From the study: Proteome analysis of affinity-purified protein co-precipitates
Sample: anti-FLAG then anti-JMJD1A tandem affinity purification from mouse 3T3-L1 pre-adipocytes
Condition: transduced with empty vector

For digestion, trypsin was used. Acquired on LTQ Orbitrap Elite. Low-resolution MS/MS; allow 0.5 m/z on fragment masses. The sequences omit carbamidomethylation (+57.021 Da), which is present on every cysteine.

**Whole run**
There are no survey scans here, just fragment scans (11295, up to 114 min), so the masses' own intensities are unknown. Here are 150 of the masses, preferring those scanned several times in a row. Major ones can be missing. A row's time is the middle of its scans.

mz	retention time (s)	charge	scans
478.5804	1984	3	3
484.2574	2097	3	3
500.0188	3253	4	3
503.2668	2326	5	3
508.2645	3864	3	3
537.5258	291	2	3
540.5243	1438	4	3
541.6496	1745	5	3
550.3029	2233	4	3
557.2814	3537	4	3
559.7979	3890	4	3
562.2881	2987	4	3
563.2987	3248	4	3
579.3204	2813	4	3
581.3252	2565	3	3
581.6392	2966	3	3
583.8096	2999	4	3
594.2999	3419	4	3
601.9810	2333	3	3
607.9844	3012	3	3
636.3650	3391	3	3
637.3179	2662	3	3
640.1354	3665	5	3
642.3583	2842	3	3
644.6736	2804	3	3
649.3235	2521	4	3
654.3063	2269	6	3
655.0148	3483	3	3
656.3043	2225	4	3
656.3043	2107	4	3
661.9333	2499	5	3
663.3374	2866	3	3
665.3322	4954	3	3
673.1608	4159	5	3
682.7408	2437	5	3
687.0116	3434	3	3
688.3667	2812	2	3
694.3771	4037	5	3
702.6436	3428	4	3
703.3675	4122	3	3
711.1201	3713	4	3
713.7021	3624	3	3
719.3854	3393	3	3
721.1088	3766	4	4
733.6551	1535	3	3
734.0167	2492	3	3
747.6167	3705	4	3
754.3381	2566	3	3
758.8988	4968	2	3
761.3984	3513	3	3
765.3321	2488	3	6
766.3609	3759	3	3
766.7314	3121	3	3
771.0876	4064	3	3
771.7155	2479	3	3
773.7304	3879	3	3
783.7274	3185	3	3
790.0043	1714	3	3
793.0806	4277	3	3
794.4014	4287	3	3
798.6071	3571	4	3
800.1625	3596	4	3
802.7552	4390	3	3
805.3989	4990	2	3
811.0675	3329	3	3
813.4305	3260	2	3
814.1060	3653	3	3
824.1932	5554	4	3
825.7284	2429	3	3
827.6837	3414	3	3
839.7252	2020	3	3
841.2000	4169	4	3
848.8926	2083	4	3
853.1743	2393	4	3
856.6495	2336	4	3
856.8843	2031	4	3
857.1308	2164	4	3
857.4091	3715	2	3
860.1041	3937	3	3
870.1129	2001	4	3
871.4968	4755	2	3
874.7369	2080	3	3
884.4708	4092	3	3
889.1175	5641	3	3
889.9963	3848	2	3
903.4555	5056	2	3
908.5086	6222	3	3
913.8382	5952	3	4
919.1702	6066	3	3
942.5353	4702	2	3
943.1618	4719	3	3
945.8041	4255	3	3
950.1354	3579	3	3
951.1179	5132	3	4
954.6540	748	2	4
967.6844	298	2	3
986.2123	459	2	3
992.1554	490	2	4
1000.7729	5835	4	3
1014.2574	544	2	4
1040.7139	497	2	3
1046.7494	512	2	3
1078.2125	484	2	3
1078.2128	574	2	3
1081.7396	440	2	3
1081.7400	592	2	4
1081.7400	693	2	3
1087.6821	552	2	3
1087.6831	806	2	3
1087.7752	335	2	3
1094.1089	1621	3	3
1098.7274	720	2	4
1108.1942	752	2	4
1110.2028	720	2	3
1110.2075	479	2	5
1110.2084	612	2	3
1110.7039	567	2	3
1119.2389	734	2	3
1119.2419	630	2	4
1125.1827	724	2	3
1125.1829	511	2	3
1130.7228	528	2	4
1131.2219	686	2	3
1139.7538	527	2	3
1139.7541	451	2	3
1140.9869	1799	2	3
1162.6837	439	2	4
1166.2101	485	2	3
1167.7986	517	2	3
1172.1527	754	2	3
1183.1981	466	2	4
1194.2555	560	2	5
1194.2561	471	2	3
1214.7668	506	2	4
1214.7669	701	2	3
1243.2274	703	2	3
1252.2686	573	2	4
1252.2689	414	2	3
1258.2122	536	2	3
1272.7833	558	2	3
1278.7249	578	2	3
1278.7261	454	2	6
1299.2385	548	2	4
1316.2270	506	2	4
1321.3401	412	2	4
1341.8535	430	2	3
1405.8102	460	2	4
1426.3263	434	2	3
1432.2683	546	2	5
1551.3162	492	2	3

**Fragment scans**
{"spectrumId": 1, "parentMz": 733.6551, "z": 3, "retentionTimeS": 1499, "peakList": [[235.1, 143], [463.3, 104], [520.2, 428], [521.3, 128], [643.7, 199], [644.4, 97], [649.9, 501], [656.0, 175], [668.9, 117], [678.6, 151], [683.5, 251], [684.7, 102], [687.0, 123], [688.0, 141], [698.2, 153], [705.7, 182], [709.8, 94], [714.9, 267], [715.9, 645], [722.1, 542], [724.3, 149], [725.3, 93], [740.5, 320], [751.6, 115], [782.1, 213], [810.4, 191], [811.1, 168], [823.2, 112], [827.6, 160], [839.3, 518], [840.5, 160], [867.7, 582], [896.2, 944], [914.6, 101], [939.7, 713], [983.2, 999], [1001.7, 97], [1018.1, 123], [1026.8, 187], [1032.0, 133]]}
Explained peaks:
* 463.3 = y5
* 520.2 = y6 +G
* 683.5 = y7 +Y
* 740.5 = y8 +G
* 827.6 = y9 +S
* 914.6 = y10 +S
* 1001.7 = y11 +S
* 782.1 = y17^2
* 839.3 = y19^2 +GG
* 867.7 = y20^2 +G
* 896.2 = y21^2 +G
* 939.7 = y22^2 +S
* 983.2 = y23^2 +S
* 656.0 = y23^3
* 1026.8 = y24^2 +S
* 235.1 = b2 +FS
* 751.6 = b10
* 643.7 = b15^2
* 687.0 = b16^2 +S
* 810.4 = y18^2 or y9-NH3
* 521.3 = y6 M+1
Best hit: FSSSGGGGGGGRFSSSSGYGGGSSR
ID confidence: 0.99
Protein: Keratin, type I cytoskeletal 9 (KRT9, P35527, Homo sapiens) (or a close relative), a common contaminant

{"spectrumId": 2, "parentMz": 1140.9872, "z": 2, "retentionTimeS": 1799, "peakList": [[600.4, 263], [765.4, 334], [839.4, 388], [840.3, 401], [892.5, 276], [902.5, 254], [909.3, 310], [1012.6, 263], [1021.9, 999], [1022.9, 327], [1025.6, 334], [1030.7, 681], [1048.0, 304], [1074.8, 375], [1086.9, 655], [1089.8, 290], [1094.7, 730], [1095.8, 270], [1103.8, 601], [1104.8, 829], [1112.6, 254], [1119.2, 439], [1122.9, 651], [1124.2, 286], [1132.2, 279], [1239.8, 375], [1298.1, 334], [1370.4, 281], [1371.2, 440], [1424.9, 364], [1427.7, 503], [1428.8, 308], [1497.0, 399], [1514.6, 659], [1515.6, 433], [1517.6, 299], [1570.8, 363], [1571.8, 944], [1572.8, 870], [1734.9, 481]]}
Explained peaks:
* 839.4 = y9
* 1112.6 = y12 +SSV
* 1370.4 = y16
* 1427.7 = y17 +G
* 1514.6 = y18 +S
* 1571.8 = y19 +G
* 1734.9 = y20 +Y
* 1570.8 = b20
* 892.5 = b23-H2O^2
* 1025.6 = y11 or b14
* 1103.8 = b27^2 or y27-H2O^2
* 1132.2 = p-H2O^2
* 1428.8 = y17 M+1
* 1515.6 = y18 M+1
* 1572.8 = y19 M+1
Best hit: GGSSSGGGYGSGGGGSSSVKGSSGEAFG
ID confidence: 0.90
Protein: Keratin, type II cytoskeletal 2 epidermal (KRT2, P35908, Homo sapiens) (or a close relative), a common contaminant

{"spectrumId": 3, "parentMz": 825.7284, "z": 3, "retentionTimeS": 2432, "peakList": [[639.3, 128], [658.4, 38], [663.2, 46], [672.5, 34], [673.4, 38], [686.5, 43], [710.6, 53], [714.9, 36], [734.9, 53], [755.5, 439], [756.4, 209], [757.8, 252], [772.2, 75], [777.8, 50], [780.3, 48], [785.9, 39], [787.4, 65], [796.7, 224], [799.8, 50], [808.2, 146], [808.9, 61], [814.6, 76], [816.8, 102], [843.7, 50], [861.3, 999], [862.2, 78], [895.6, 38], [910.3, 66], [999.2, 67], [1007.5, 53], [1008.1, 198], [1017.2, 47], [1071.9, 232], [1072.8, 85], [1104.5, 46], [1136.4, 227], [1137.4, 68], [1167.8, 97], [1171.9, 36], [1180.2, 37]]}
Explained peaks:
* 658.4 = y6
* 755.5 = y7 +P
* 1104.5 = y10 +GYE
* 673.4 = b8
* 686.5 = b14^2
* 796.7 = b16^2 +GY
* 861.3 = b17^2 +E
* 639.3 = b19^3 +PP
* 1071.9 = b21^2 +VQ
* 1136.4 = b22^2 +E
* 757.8 = b22^3
* 756.4 = y7 M+1
Best hit: AAGDETGAKVERADGYEPPVQESV
ID confidence: 0.90
Protein: Small ribosomal subunit protein eS1 (Rps3a, P97351)

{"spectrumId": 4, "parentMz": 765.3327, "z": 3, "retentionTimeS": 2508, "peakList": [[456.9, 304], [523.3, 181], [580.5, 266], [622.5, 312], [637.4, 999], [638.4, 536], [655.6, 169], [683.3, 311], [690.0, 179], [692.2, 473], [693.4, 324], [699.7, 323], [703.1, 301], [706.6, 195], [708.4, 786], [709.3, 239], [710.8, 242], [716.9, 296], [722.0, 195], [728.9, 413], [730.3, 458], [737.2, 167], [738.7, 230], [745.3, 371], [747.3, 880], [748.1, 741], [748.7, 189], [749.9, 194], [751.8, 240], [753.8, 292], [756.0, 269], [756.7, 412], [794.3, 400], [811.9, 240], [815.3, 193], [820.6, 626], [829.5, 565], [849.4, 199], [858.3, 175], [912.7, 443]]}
Explained peaks:
* 523.3 = y5
* 580.5 = y6 +G
* 637.4 = y7 +G
* 708.4 = y8 +A
* 912.7 = y10 +FG
* 692.2 = b17^2
* 794.3 = b19^2 +FG
* 829.5 = b20^2 +A
* 858.3 = b21^2 +G
* 638.4 = y7 M+1
* 709.3 = y8 M+1
Best hit: SGGGGGRFSSCGGGGGSFGAGGGFGSR
ID confidence: 0.60
Protein: Keratin, type II cytoskeletal 1 (KRT1, P04264, Homo sapiens) (or a close relative), a common contaminant, if the peptide is right

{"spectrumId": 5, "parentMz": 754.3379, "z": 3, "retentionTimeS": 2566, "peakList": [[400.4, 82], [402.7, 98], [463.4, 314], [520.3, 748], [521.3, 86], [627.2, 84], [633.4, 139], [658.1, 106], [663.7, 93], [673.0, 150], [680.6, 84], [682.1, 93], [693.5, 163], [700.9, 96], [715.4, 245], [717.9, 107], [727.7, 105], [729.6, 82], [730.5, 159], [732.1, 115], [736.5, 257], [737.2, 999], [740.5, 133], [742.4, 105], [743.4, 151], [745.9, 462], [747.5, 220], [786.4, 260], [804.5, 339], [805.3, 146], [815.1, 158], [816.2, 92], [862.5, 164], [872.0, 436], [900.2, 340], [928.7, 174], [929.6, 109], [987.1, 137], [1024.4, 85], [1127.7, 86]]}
Explained peaks:
* 463.4 = y5
* 520.3 = y6 +G
* 633.4 = y7 +I
* 747.5 = y9 +GG
* 804.5 = y10 +G
* 673.0 = b13^2
* 729.6 = b14^2 +I
* 815.1 = b17^2 +GGG
* 900.2 = b19^2 +IG
* 928.7 = b20^2 +G
* 862.5 = b18-H2O^2
* 786.4 = b16^2 or y10-H2O
* 521.3 = y6 M+1
* 805.3 = y10 M+1
Best hit: [Gln->pyro-Glu]-QFTSSSSM[Oxidation]KGSCGIGGGIGGGSSR
ID confidence: 0.90
Protein: Keratin, type I cytoskeletal 14 (KRT14, P02533, Homo sapiens) (or a close relative), a common contaminant

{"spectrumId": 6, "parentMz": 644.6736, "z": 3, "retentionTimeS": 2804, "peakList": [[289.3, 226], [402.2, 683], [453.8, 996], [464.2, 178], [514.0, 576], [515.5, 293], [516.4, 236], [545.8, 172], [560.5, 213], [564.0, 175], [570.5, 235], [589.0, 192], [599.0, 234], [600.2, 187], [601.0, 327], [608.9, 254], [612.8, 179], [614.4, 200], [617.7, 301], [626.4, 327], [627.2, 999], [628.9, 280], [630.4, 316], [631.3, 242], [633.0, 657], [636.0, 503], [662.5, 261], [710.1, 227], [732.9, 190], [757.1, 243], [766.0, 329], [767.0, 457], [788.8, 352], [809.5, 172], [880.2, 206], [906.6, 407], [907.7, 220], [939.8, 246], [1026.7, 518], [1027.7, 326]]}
Explained peaks:
* 289.3 = y2 +NR
* 402.2 = y3 +I
* 515.5 = y4 +I
* 662.5 = y5 +F
* 809.5 = y6 +M[Oxidation]
* 906.6 = y7 +P
* 939.8 = b8
* 1026.7 = b9 +S
* 514.0 = b9^2
* 636.0 = b11^2 +PM[Oxidation]
* 766.0 = b13^2 +FI
* 757.1 = b13-H2O^2
* 907.7 = y7 M+1
* 1027.7 = b9 M+1
Best hit: IIRQEPSDSPM[Oxidation]FIINR
ID confidence: 0.90
Protein: Desmoglein-1 (DSG1, Q02413, Homo sapiens) (or a close relative), a common contaminant

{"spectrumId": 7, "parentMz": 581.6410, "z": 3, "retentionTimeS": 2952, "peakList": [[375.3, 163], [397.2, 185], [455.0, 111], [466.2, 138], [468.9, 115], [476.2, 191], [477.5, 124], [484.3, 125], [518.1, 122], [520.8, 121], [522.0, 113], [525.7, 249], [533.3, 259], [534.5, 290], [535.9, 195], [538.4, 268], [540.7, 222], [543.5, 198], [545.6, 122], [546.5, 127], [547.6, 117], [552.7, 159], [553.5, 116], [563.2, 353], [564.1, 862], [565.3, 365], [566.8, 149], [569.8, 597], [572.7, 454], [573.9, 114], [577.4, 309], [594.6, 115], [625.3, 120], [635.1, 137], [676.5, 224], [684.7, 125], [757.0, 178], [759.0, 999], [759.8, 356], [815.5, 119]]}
Explained peaks:
* 375.3 = y3 +AER
* 476.2 = y4 +T
* 577.4 = y5 +T
* 676.5 = y6 +V
* 759.0 = y13^2
* 534.5 = b9^2
* 815.5 = y14^2 or b7-H2O
Best hit: ILTERGYSFVTTAER
ID confidence: 0.98
Protein: Actin, alpha skeletal muscle (Acta1, P68134) (or a close relative)

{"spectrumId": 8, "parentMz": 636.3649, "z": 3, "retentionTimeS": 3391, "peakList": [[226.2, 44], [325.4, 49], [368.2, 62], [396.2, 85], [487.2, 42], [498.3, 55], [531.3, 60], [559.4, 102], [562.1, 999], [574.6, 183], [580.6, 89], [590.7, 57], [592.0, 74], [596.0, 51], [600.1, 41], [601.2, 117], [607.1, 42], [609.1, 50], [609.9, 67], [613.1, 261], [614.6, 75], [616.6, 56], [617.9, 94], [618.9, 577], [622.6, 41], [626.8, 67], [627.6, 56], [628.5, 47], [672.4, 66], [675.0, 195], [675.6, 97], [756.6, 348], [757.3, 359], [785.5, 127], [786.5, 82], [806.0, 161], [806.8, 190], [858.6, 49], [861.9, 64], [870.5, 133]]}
Explained peaks:
* 562.1 = y10^2
* 675.0 = y12^2 +IL
* 756.6 = y13^2 +Y
* 806.0 = y14^2 +V
* 870.5 = y15^2 +Q
* 580.6 = y15^3
* 613.1 = y16^3 +P
* 396.2 = b4
* 559.4 = b5 +Y
* 672.4 = b6 +I
* 785.5 = b7 +L
* 574.6 = b11^2
* 786.5 = b7 M+1
Best hit: APQVYILPPPAEQLSRK
ID confidence: 0.90
Protein: Immunoglobulin heavy constant gamma 2B (Ighg2b, P01867)

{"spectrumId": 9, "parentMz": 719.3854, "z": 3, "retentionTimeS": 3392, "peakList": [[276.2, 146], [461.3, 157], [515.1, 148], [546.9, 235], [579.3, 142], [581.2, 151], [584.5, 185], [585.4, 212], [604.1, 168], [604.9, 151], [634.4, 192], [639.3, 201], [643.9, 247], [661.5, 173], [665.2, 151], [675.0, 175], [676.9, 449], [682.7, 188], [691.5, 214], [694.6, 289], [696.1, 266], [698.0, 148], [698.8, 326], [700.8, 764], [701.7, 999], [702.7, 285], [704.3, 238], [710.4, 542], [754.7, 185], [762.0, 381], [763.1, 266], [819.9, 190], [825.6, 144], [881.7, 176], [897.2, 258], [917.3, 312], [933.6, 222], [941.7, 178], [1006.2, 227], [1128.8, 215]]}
Explained peaks:
* 584.5 = y5
* 881.7 = y8 +PSI
* 762.0 = y14^2
* 819.9 = y15^2 +D
* 546.9 = y15^3
* 604.1 = y17^3 +GD
* 676.9 = y19^3 +FA
* 696.1 = y20^3 +G
* 276.2 = b3 +AGF
* 634.4 = b7
* 661.5 = b20^3
* 515.1 = y9^2 or b11^2
Best hit: AGFAGDDAPRAVFPSIVGRPR
ID confidence: 0.90
Protein: Actin, cytoplasmic 2 (Actg1, P63260) (or a close relative)

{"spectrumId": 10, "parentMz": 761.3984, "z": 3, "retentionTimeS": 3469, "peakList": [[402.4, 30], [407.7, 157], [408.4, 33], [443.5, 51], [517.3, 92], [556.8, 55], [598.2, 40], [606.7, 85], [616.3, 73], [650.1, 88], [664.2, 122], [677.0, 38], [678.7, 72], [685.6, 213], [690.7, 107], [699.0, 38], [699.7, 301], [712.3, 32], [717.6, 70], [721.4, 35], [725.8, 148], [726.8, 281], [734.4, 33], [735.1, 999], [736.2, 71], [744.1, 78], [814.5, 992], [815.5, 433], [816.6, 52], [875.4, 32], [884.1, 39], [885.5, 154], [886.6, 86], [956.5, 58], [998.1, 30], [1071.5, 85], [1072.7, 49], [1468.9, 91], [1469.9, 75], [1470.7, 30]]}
Explained peaks:
* 402.4 = y3 +LNR
* 517.3 = y4 +D
* 616.3 = y5 +V
* 717.6 = y6 +T
* 814.5 = y7 +P
* 407.7 = y7^2
* 885.5 = y8 +A
* 956.5 = y9 +A
* 1071.5 = y10 +D
* 650.1 = y12^2 +EV
* 556.8 = b10^2
* 606.7 = b11^2 +V
* 664.2 = b12^2 +D
* 1468.9 = b14 +AA
* 735.1 = b14^2
* 725.8 = b14-H2O^2
* 699.7 = b13^2 or y13^2
* 815.5 = y7 M+1
* 886.6 = y8 M+1
* 1469.9 = b14 M+1
Best hit: SQLGDRLNVEVDAAPTVDLNR
ID confidence: 0.99

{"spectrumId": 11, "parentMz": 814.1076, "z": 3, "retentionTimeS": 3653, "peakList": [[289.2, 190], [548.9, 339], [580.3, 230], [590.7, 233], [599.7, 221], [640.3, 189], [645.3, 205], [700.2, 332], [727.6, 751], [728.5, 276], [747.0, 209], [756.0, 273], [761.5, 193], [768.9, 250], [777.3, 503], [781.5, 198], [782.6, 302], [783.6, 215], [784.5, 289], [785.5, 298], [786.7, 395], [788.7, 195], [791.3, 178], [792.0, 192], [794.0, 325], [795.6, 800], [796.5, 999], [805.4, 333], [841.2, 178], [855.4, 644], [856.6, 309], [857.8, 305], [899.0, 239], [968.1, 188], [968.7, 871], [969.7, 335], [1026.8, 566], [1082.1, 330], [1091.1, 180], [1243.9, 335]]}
Explained peaks:
* 289.2 = y2 +NR
* 580.3 = y4 +YQ
* 727.6 = y5 +F
* 855.4 = y6 +Q
* 968.7 = y7 +L
* 599.7 = y9^2 +TK
* 777.3 = y12^2 +LLE
* 841.2 = y13^2 +K
* 1243.9 = b10
* 590.7 = y9-H2O^2
* 548.9 = y8^2 or b9-H2O^2
* 728.5 = y5 M+1
* 856.6 = y6 M+1
* 969.7 = y7 M+1
Best hit: FLEQQNKLLETKLQFYQNR
ID confidence: 0.99

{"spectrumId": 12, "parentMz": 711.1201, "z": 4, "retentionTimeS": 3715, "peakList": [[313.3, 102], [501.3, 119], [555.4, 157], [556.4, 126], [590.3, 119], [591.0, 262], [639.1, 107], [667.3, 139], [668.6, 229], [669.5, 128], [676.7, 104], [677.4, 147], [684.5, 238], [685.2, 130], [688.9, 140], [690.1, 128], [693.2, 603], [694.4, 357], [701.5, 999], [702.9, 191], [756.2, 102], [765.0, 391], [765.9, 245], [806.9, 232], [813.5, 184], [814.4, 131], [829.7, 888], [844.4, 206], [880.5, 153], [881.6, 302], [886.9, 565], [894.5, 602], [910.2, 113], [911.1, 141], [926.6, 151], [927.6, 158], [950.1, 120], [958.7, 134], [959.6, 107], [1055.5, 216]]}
Explained peaks:
* 765.0 = y13^2
* 829.7 = y14^2 +E
* 958.7 = y16^2 +EE
* 677.4 = y17^3 +L
* 886.9 = y22^3
* 910.2 = y23^3 +A
* 313.3 = b3 +IAQ
* 555.4 = b5 +LE
* 684.5 = b6 +E
* 813.5 = b7 +E
* 926.6 = b8 +L
* 1055.5 = b9 +E
* 806.9 = b14^2
* 756.2 = y13-H2O^2
Best hit: IAQLEEELEEEQGNTELINDRLKK
ID confidence: 0.90
Protein: Myosin-9 (Myh9, Q8VDD5)

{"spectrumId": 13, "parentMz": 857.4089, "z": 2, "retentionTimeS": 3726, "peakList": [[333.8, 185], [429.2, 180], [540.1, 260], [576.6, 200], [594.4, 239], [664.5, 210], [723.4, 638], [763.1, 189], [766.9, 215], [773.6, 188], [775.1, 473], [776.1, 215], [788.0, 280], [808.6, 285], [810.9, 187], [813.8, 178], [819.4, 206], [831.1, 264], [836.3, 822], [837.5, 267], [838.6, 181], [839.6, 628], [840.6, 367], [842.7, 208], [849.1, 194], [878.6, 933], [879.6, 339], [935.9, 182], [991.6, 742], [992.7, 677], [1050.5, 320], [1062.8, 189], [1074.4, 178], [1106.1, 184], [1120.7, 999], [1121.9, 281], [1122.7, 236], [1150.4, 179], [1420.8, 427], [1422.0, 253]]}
Explained peaks:
* 594.4 = y5
* 723.4 = y6 +E
* 836.3 = y7 +L
* 1050.5 = y9 +DV
* 664.5 = b6
* 878.6 = b8 +DV
* 991.6 = b9 +L
* 1120.7 = b10 +E
* 1420.8 = b13 +GNE
* 775.1 = b14^2 +Q
* 819.4 = y7-NH3
* 879.6 = b8 M+1
* 1121.9 = b10 M+1
* 1422.0 = b13 M+1
Best hit: LGEHNIDVLEGNEQF
ID confidence: 0.99
Protein: Trypsin (P00761, Sus scrofa), a common contaminant

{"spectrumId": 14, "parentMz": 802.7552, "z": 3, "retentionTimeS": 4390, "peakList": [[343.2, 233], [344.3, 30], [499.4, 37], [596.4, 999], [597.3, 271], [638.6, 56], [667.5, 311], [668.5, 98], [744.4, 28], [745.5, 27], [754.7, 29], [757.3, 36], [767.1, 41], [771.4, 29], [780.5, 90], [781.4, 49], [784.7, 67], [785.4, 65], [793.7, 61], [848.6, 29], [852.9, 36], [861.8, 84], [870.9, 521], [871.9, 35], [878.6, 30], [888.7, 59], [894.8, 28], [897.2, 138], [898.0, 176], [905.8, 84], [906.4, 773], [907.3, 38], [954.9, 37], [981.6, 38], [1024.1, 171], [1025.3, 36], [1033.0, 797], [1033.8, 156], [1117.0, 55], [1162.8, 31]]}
Explained peaks:
* 499.4 = y5
* 596.4 = y6 +P
* 667.5 = y7 +A
* 780.5 = y8 +L
* 981.6 = y10 +SN
* 870.9 = b15^2
* 906.4 = b16^2 +A
* 1033.0 = b19^2 +PGV
* 897.2 = b16-H2O^2
* 343.2 = y3 or b4-H2O
* 861.8 = b15-H2O^2 or b15-NH3^2
* 597.3 = y6 M+1
* 668.5 = y7 M+1
* 781.4 = y8 M+1
Best hit: SDASPKLWIYYTSNLAPGVPAR
ID confidence: 0.90
Protein: Immunoglobulin kappa variable 4-50 (Igkv4-50, A0A0B4J1J0)

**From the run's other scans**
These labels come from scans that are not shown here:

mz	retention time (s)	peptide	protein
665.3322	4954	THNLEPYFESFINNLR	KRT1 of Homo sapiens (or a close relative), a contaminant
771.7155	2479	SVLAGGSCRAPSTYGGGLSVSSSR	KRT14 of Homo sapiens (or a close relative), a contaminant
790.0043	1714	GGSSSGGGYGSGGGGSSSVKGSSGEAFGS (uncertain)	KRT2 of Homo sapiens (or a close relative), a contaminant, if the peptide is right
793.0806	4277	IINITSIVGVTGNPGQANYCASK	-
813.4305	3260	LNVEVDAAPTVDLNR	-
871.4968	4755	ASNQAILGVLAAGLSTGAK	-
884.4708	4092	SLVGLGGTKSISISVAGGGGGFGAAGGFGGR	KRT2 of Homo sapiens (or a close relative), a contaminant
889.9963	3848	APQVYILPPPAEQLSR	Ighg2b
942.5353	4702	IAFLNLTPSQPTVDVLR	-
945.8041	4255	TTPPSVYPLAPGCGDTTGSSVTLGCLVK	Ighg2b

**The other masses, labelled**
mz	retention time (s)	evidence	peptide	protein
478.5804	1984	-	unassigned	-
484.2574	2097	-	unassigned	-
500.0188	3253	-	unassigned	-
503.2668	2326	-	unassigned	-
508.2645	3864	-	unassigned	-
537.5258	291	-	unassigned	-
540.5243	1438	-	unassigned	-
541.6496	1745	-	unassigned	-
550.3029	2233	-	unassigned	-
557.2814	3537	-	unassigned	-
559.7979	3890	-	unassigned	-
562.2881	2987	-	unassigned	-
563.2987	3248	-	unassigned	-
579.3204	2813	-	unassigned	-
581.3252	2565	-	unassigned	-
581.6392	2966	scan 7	ILTERGYSFVTTAER	Acta1 (or a close relative)
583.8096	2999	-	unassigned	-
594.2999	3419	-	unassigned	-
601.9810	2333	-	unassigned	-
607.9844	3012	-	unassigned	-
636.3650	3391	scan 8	APQVYILPPPAEQLSRK	Ighg2b
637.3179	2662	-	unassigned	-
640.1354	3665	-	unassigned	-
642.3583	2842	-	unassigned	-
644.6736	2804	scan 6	IIRQEPSDSPM[Oxidation]FIINR	DSG1 of Homo sapiens (or a close relative), a contaminant
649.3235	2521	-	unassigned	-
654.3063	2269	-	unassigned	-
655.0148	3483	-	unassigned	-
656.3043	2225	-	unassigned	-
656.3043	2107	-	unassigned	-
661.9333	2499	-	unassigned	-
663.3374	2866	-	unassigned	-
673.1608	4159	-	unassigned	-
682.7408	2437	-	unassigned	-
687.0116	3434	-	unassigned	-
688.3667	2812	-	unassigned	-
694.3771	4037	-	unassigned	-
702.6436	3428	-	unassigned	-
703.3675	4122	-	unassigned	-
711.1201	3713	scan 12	IAQLEEELEEEQGNTELINDRLKK	Myh9
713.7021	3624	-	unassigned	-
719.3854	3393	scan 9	AGFAGDDAPRAVFPSIVGRPR	Actg1 (or a close relative)
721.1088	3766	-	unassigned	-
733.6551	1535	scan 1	FSSSGGGGGGGRFSSSSGYGGGSSR	KRT9 of Homo sapiens (or a close relative), a contaminant
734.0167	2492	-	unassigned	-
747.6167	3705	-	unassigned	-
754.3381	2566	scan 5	[Gln->pyro-Glu]-QFTSSSSM[Oxidation]KGSCGIGGGIGGGSSR	KRT14 of Homo sapiens (or a close relative), a contaminant
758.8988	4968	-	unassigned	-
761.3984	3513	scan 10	SQLGDRLNVEVDAAPTVDLNR	-
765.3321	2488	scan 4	SGGGGGRFSSCGGGGGSFGAGGGFGSR (uncertain)	KRT1 of Homo sapiens (or a close relative), a contaminant, if the peptide is right
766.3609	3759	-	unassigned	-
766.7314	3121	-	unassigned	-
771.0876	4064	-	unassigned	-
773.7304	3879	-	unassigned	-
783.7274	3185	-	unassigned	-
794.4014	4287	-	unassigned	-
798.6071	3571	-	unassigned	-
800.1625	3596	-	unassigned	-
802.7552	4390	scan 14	SDASPKLWIYYTSNLAPGVPAR	Igkv4-50
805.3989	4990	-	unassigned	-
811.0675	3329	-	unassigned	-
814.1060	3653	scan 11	FLEQQNKLLETKLQFYQNR	-
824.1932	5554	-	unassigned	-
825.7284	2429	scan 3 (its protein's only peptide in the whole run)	AAGDETGAKVERADGYEPPVQESV	Rps3a (rests on one peptide)
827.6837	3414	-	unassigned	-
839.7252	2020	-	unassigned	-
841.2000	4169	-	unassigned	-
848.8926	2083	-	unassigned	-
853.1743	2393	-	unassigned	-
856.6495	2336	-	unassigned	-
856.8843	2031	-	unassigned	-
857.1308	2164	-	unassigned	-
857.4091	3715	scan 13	LGEHNIDVLEGNEQF	Trypsin (P00761) of Sus scrofa, a contaminant
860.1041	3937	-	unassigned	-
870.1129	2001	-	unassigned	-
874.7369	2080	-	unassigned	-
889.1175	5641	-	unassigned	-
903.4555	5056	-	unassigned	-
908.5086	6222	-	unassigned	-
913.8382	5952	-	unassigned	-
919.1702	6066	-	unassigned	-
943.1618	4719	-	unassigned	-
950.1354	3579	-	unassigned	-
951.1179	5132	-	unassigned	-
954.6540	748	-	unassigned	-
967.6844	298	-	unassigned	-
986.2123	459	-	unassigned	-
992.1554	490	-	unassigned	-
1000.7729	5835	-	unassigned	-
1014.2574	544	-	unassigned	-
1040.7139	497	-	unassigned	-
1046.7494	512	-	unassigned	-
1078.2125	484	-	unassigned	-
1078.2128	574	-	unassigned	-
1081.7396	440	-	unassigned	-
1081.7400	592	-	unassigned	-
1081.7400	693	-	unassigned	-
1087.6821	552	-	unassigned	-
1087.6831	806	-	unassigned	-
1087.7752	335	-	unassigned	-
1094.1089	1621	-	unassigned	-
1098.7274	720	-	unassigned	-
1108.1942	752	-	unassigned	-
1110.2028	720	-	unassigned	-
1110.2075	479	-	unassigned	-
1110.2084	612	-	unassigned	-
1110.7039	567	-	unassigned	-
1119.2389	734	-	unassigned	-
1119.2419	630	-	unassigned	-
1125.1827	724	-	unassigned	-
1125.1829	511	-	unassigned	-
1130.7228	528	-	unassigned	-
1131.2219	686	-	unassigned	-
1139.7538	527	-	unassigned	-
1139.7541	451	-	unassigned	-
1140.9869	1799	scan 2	GGSSSGGGYGSGGGGSSSVKGSSGEAFG	KRT2 of Homo sapiens (or a close relative), a contaminant
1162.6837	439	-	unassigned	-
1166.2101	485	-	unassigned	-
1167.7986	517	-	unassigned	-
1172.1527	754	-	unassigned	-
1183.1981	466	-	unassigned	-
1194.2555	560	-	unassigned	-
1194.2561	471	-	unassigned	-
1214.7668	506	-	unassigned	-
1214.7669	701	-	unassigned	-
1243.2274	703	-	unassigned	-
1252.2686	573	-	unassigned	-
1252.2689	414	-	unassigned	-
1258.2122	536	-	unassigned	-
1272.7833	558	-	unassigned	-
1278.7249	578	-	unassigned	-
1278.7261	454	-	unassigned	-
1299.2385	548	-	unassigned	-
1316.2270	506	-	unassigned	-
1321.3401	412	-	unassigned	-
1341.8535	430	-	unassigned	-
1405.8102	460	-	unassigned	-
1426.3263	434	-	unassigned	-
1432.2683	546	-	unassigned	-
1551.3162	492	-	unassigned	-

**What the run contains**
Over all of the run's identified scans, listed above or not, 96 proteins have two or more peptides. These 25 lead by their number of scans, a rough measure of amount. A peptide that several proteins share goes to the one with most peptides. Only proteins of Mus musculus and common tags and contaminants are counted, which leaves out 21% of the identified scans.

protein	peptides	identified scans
Keratin, type II cytoskeletal 1 (KRT1, P04264, Homo sapiens), a common contaminant	76	200
Keratin, type I cytoskeletal 10 (KRT10, P13645, Homo sapiens), a common contaminant	59	127
Keratin, type II cytoskeletal 2 epidermal (KRT2, P35908, Homo sapiens), a common contaminant	69	116
Keratin, type I cytoskeletal 9 (KRT9, P35527, Homo sapiens), a common contaminant	50	105
Hornerin (HRNR, Q86YZ3, Homo sapiens), a common contaminant	44	70
Plectin (Plec, Q9QXS1)	42	49
Keratin, type I cytoskeletal 14 (KRT14, P02533, Homo sapiens), a common contaminant	29	40
Desmoplakin (Dsp, E9Q557)	29	38
Actin, cytoplasmic 2 (Actg1, P63260)	20	34
Vimentin (Vim, P20152)	20	29
Keratin, type II cytoskeletal 5 (KRT5, P13647, Homo sapiens), a common contaminant	24	28
Trypsin (P00761, Sus scrofa), a common contaminant	10	28
Filamin-A (Flna, Q8BTM8)	18	23
Unconventional myosin-Ic (Myo1c, Q9WTI7)	16	23
Junction plakoglobin (Jup, Q02257)	17	21
Filaggrin-2 (FLG2, Q5D862, Homo sapiens), a common contaminant	14	21
Protein flightless-1 homolog (Flii, Q9JJ28)	16	17
Desmoglein-1 (DSG1, Q02413, Homo sapiens), a common contaminant	12	17
Immunoglobulin heavy constant gamma 2B (Ighg2b, P01867)	9	17
Plakophilin-1 (Pkp1, P97350)	10	16
Pregnancy zone protein (Pzp, Q61838)	11	15
Keratin, type II cytoskeletal 6A (KRT6A, P02538, Homo sapiens), a common contaminant	13	14
Gelsolin (Gsn, P13020)	9	14
Complement C1q subcomponent subunit C (C1qc, Q02105)	6	13
Dermcidin (DCD, P81605, Homo sapiens), a common contaminant	9	12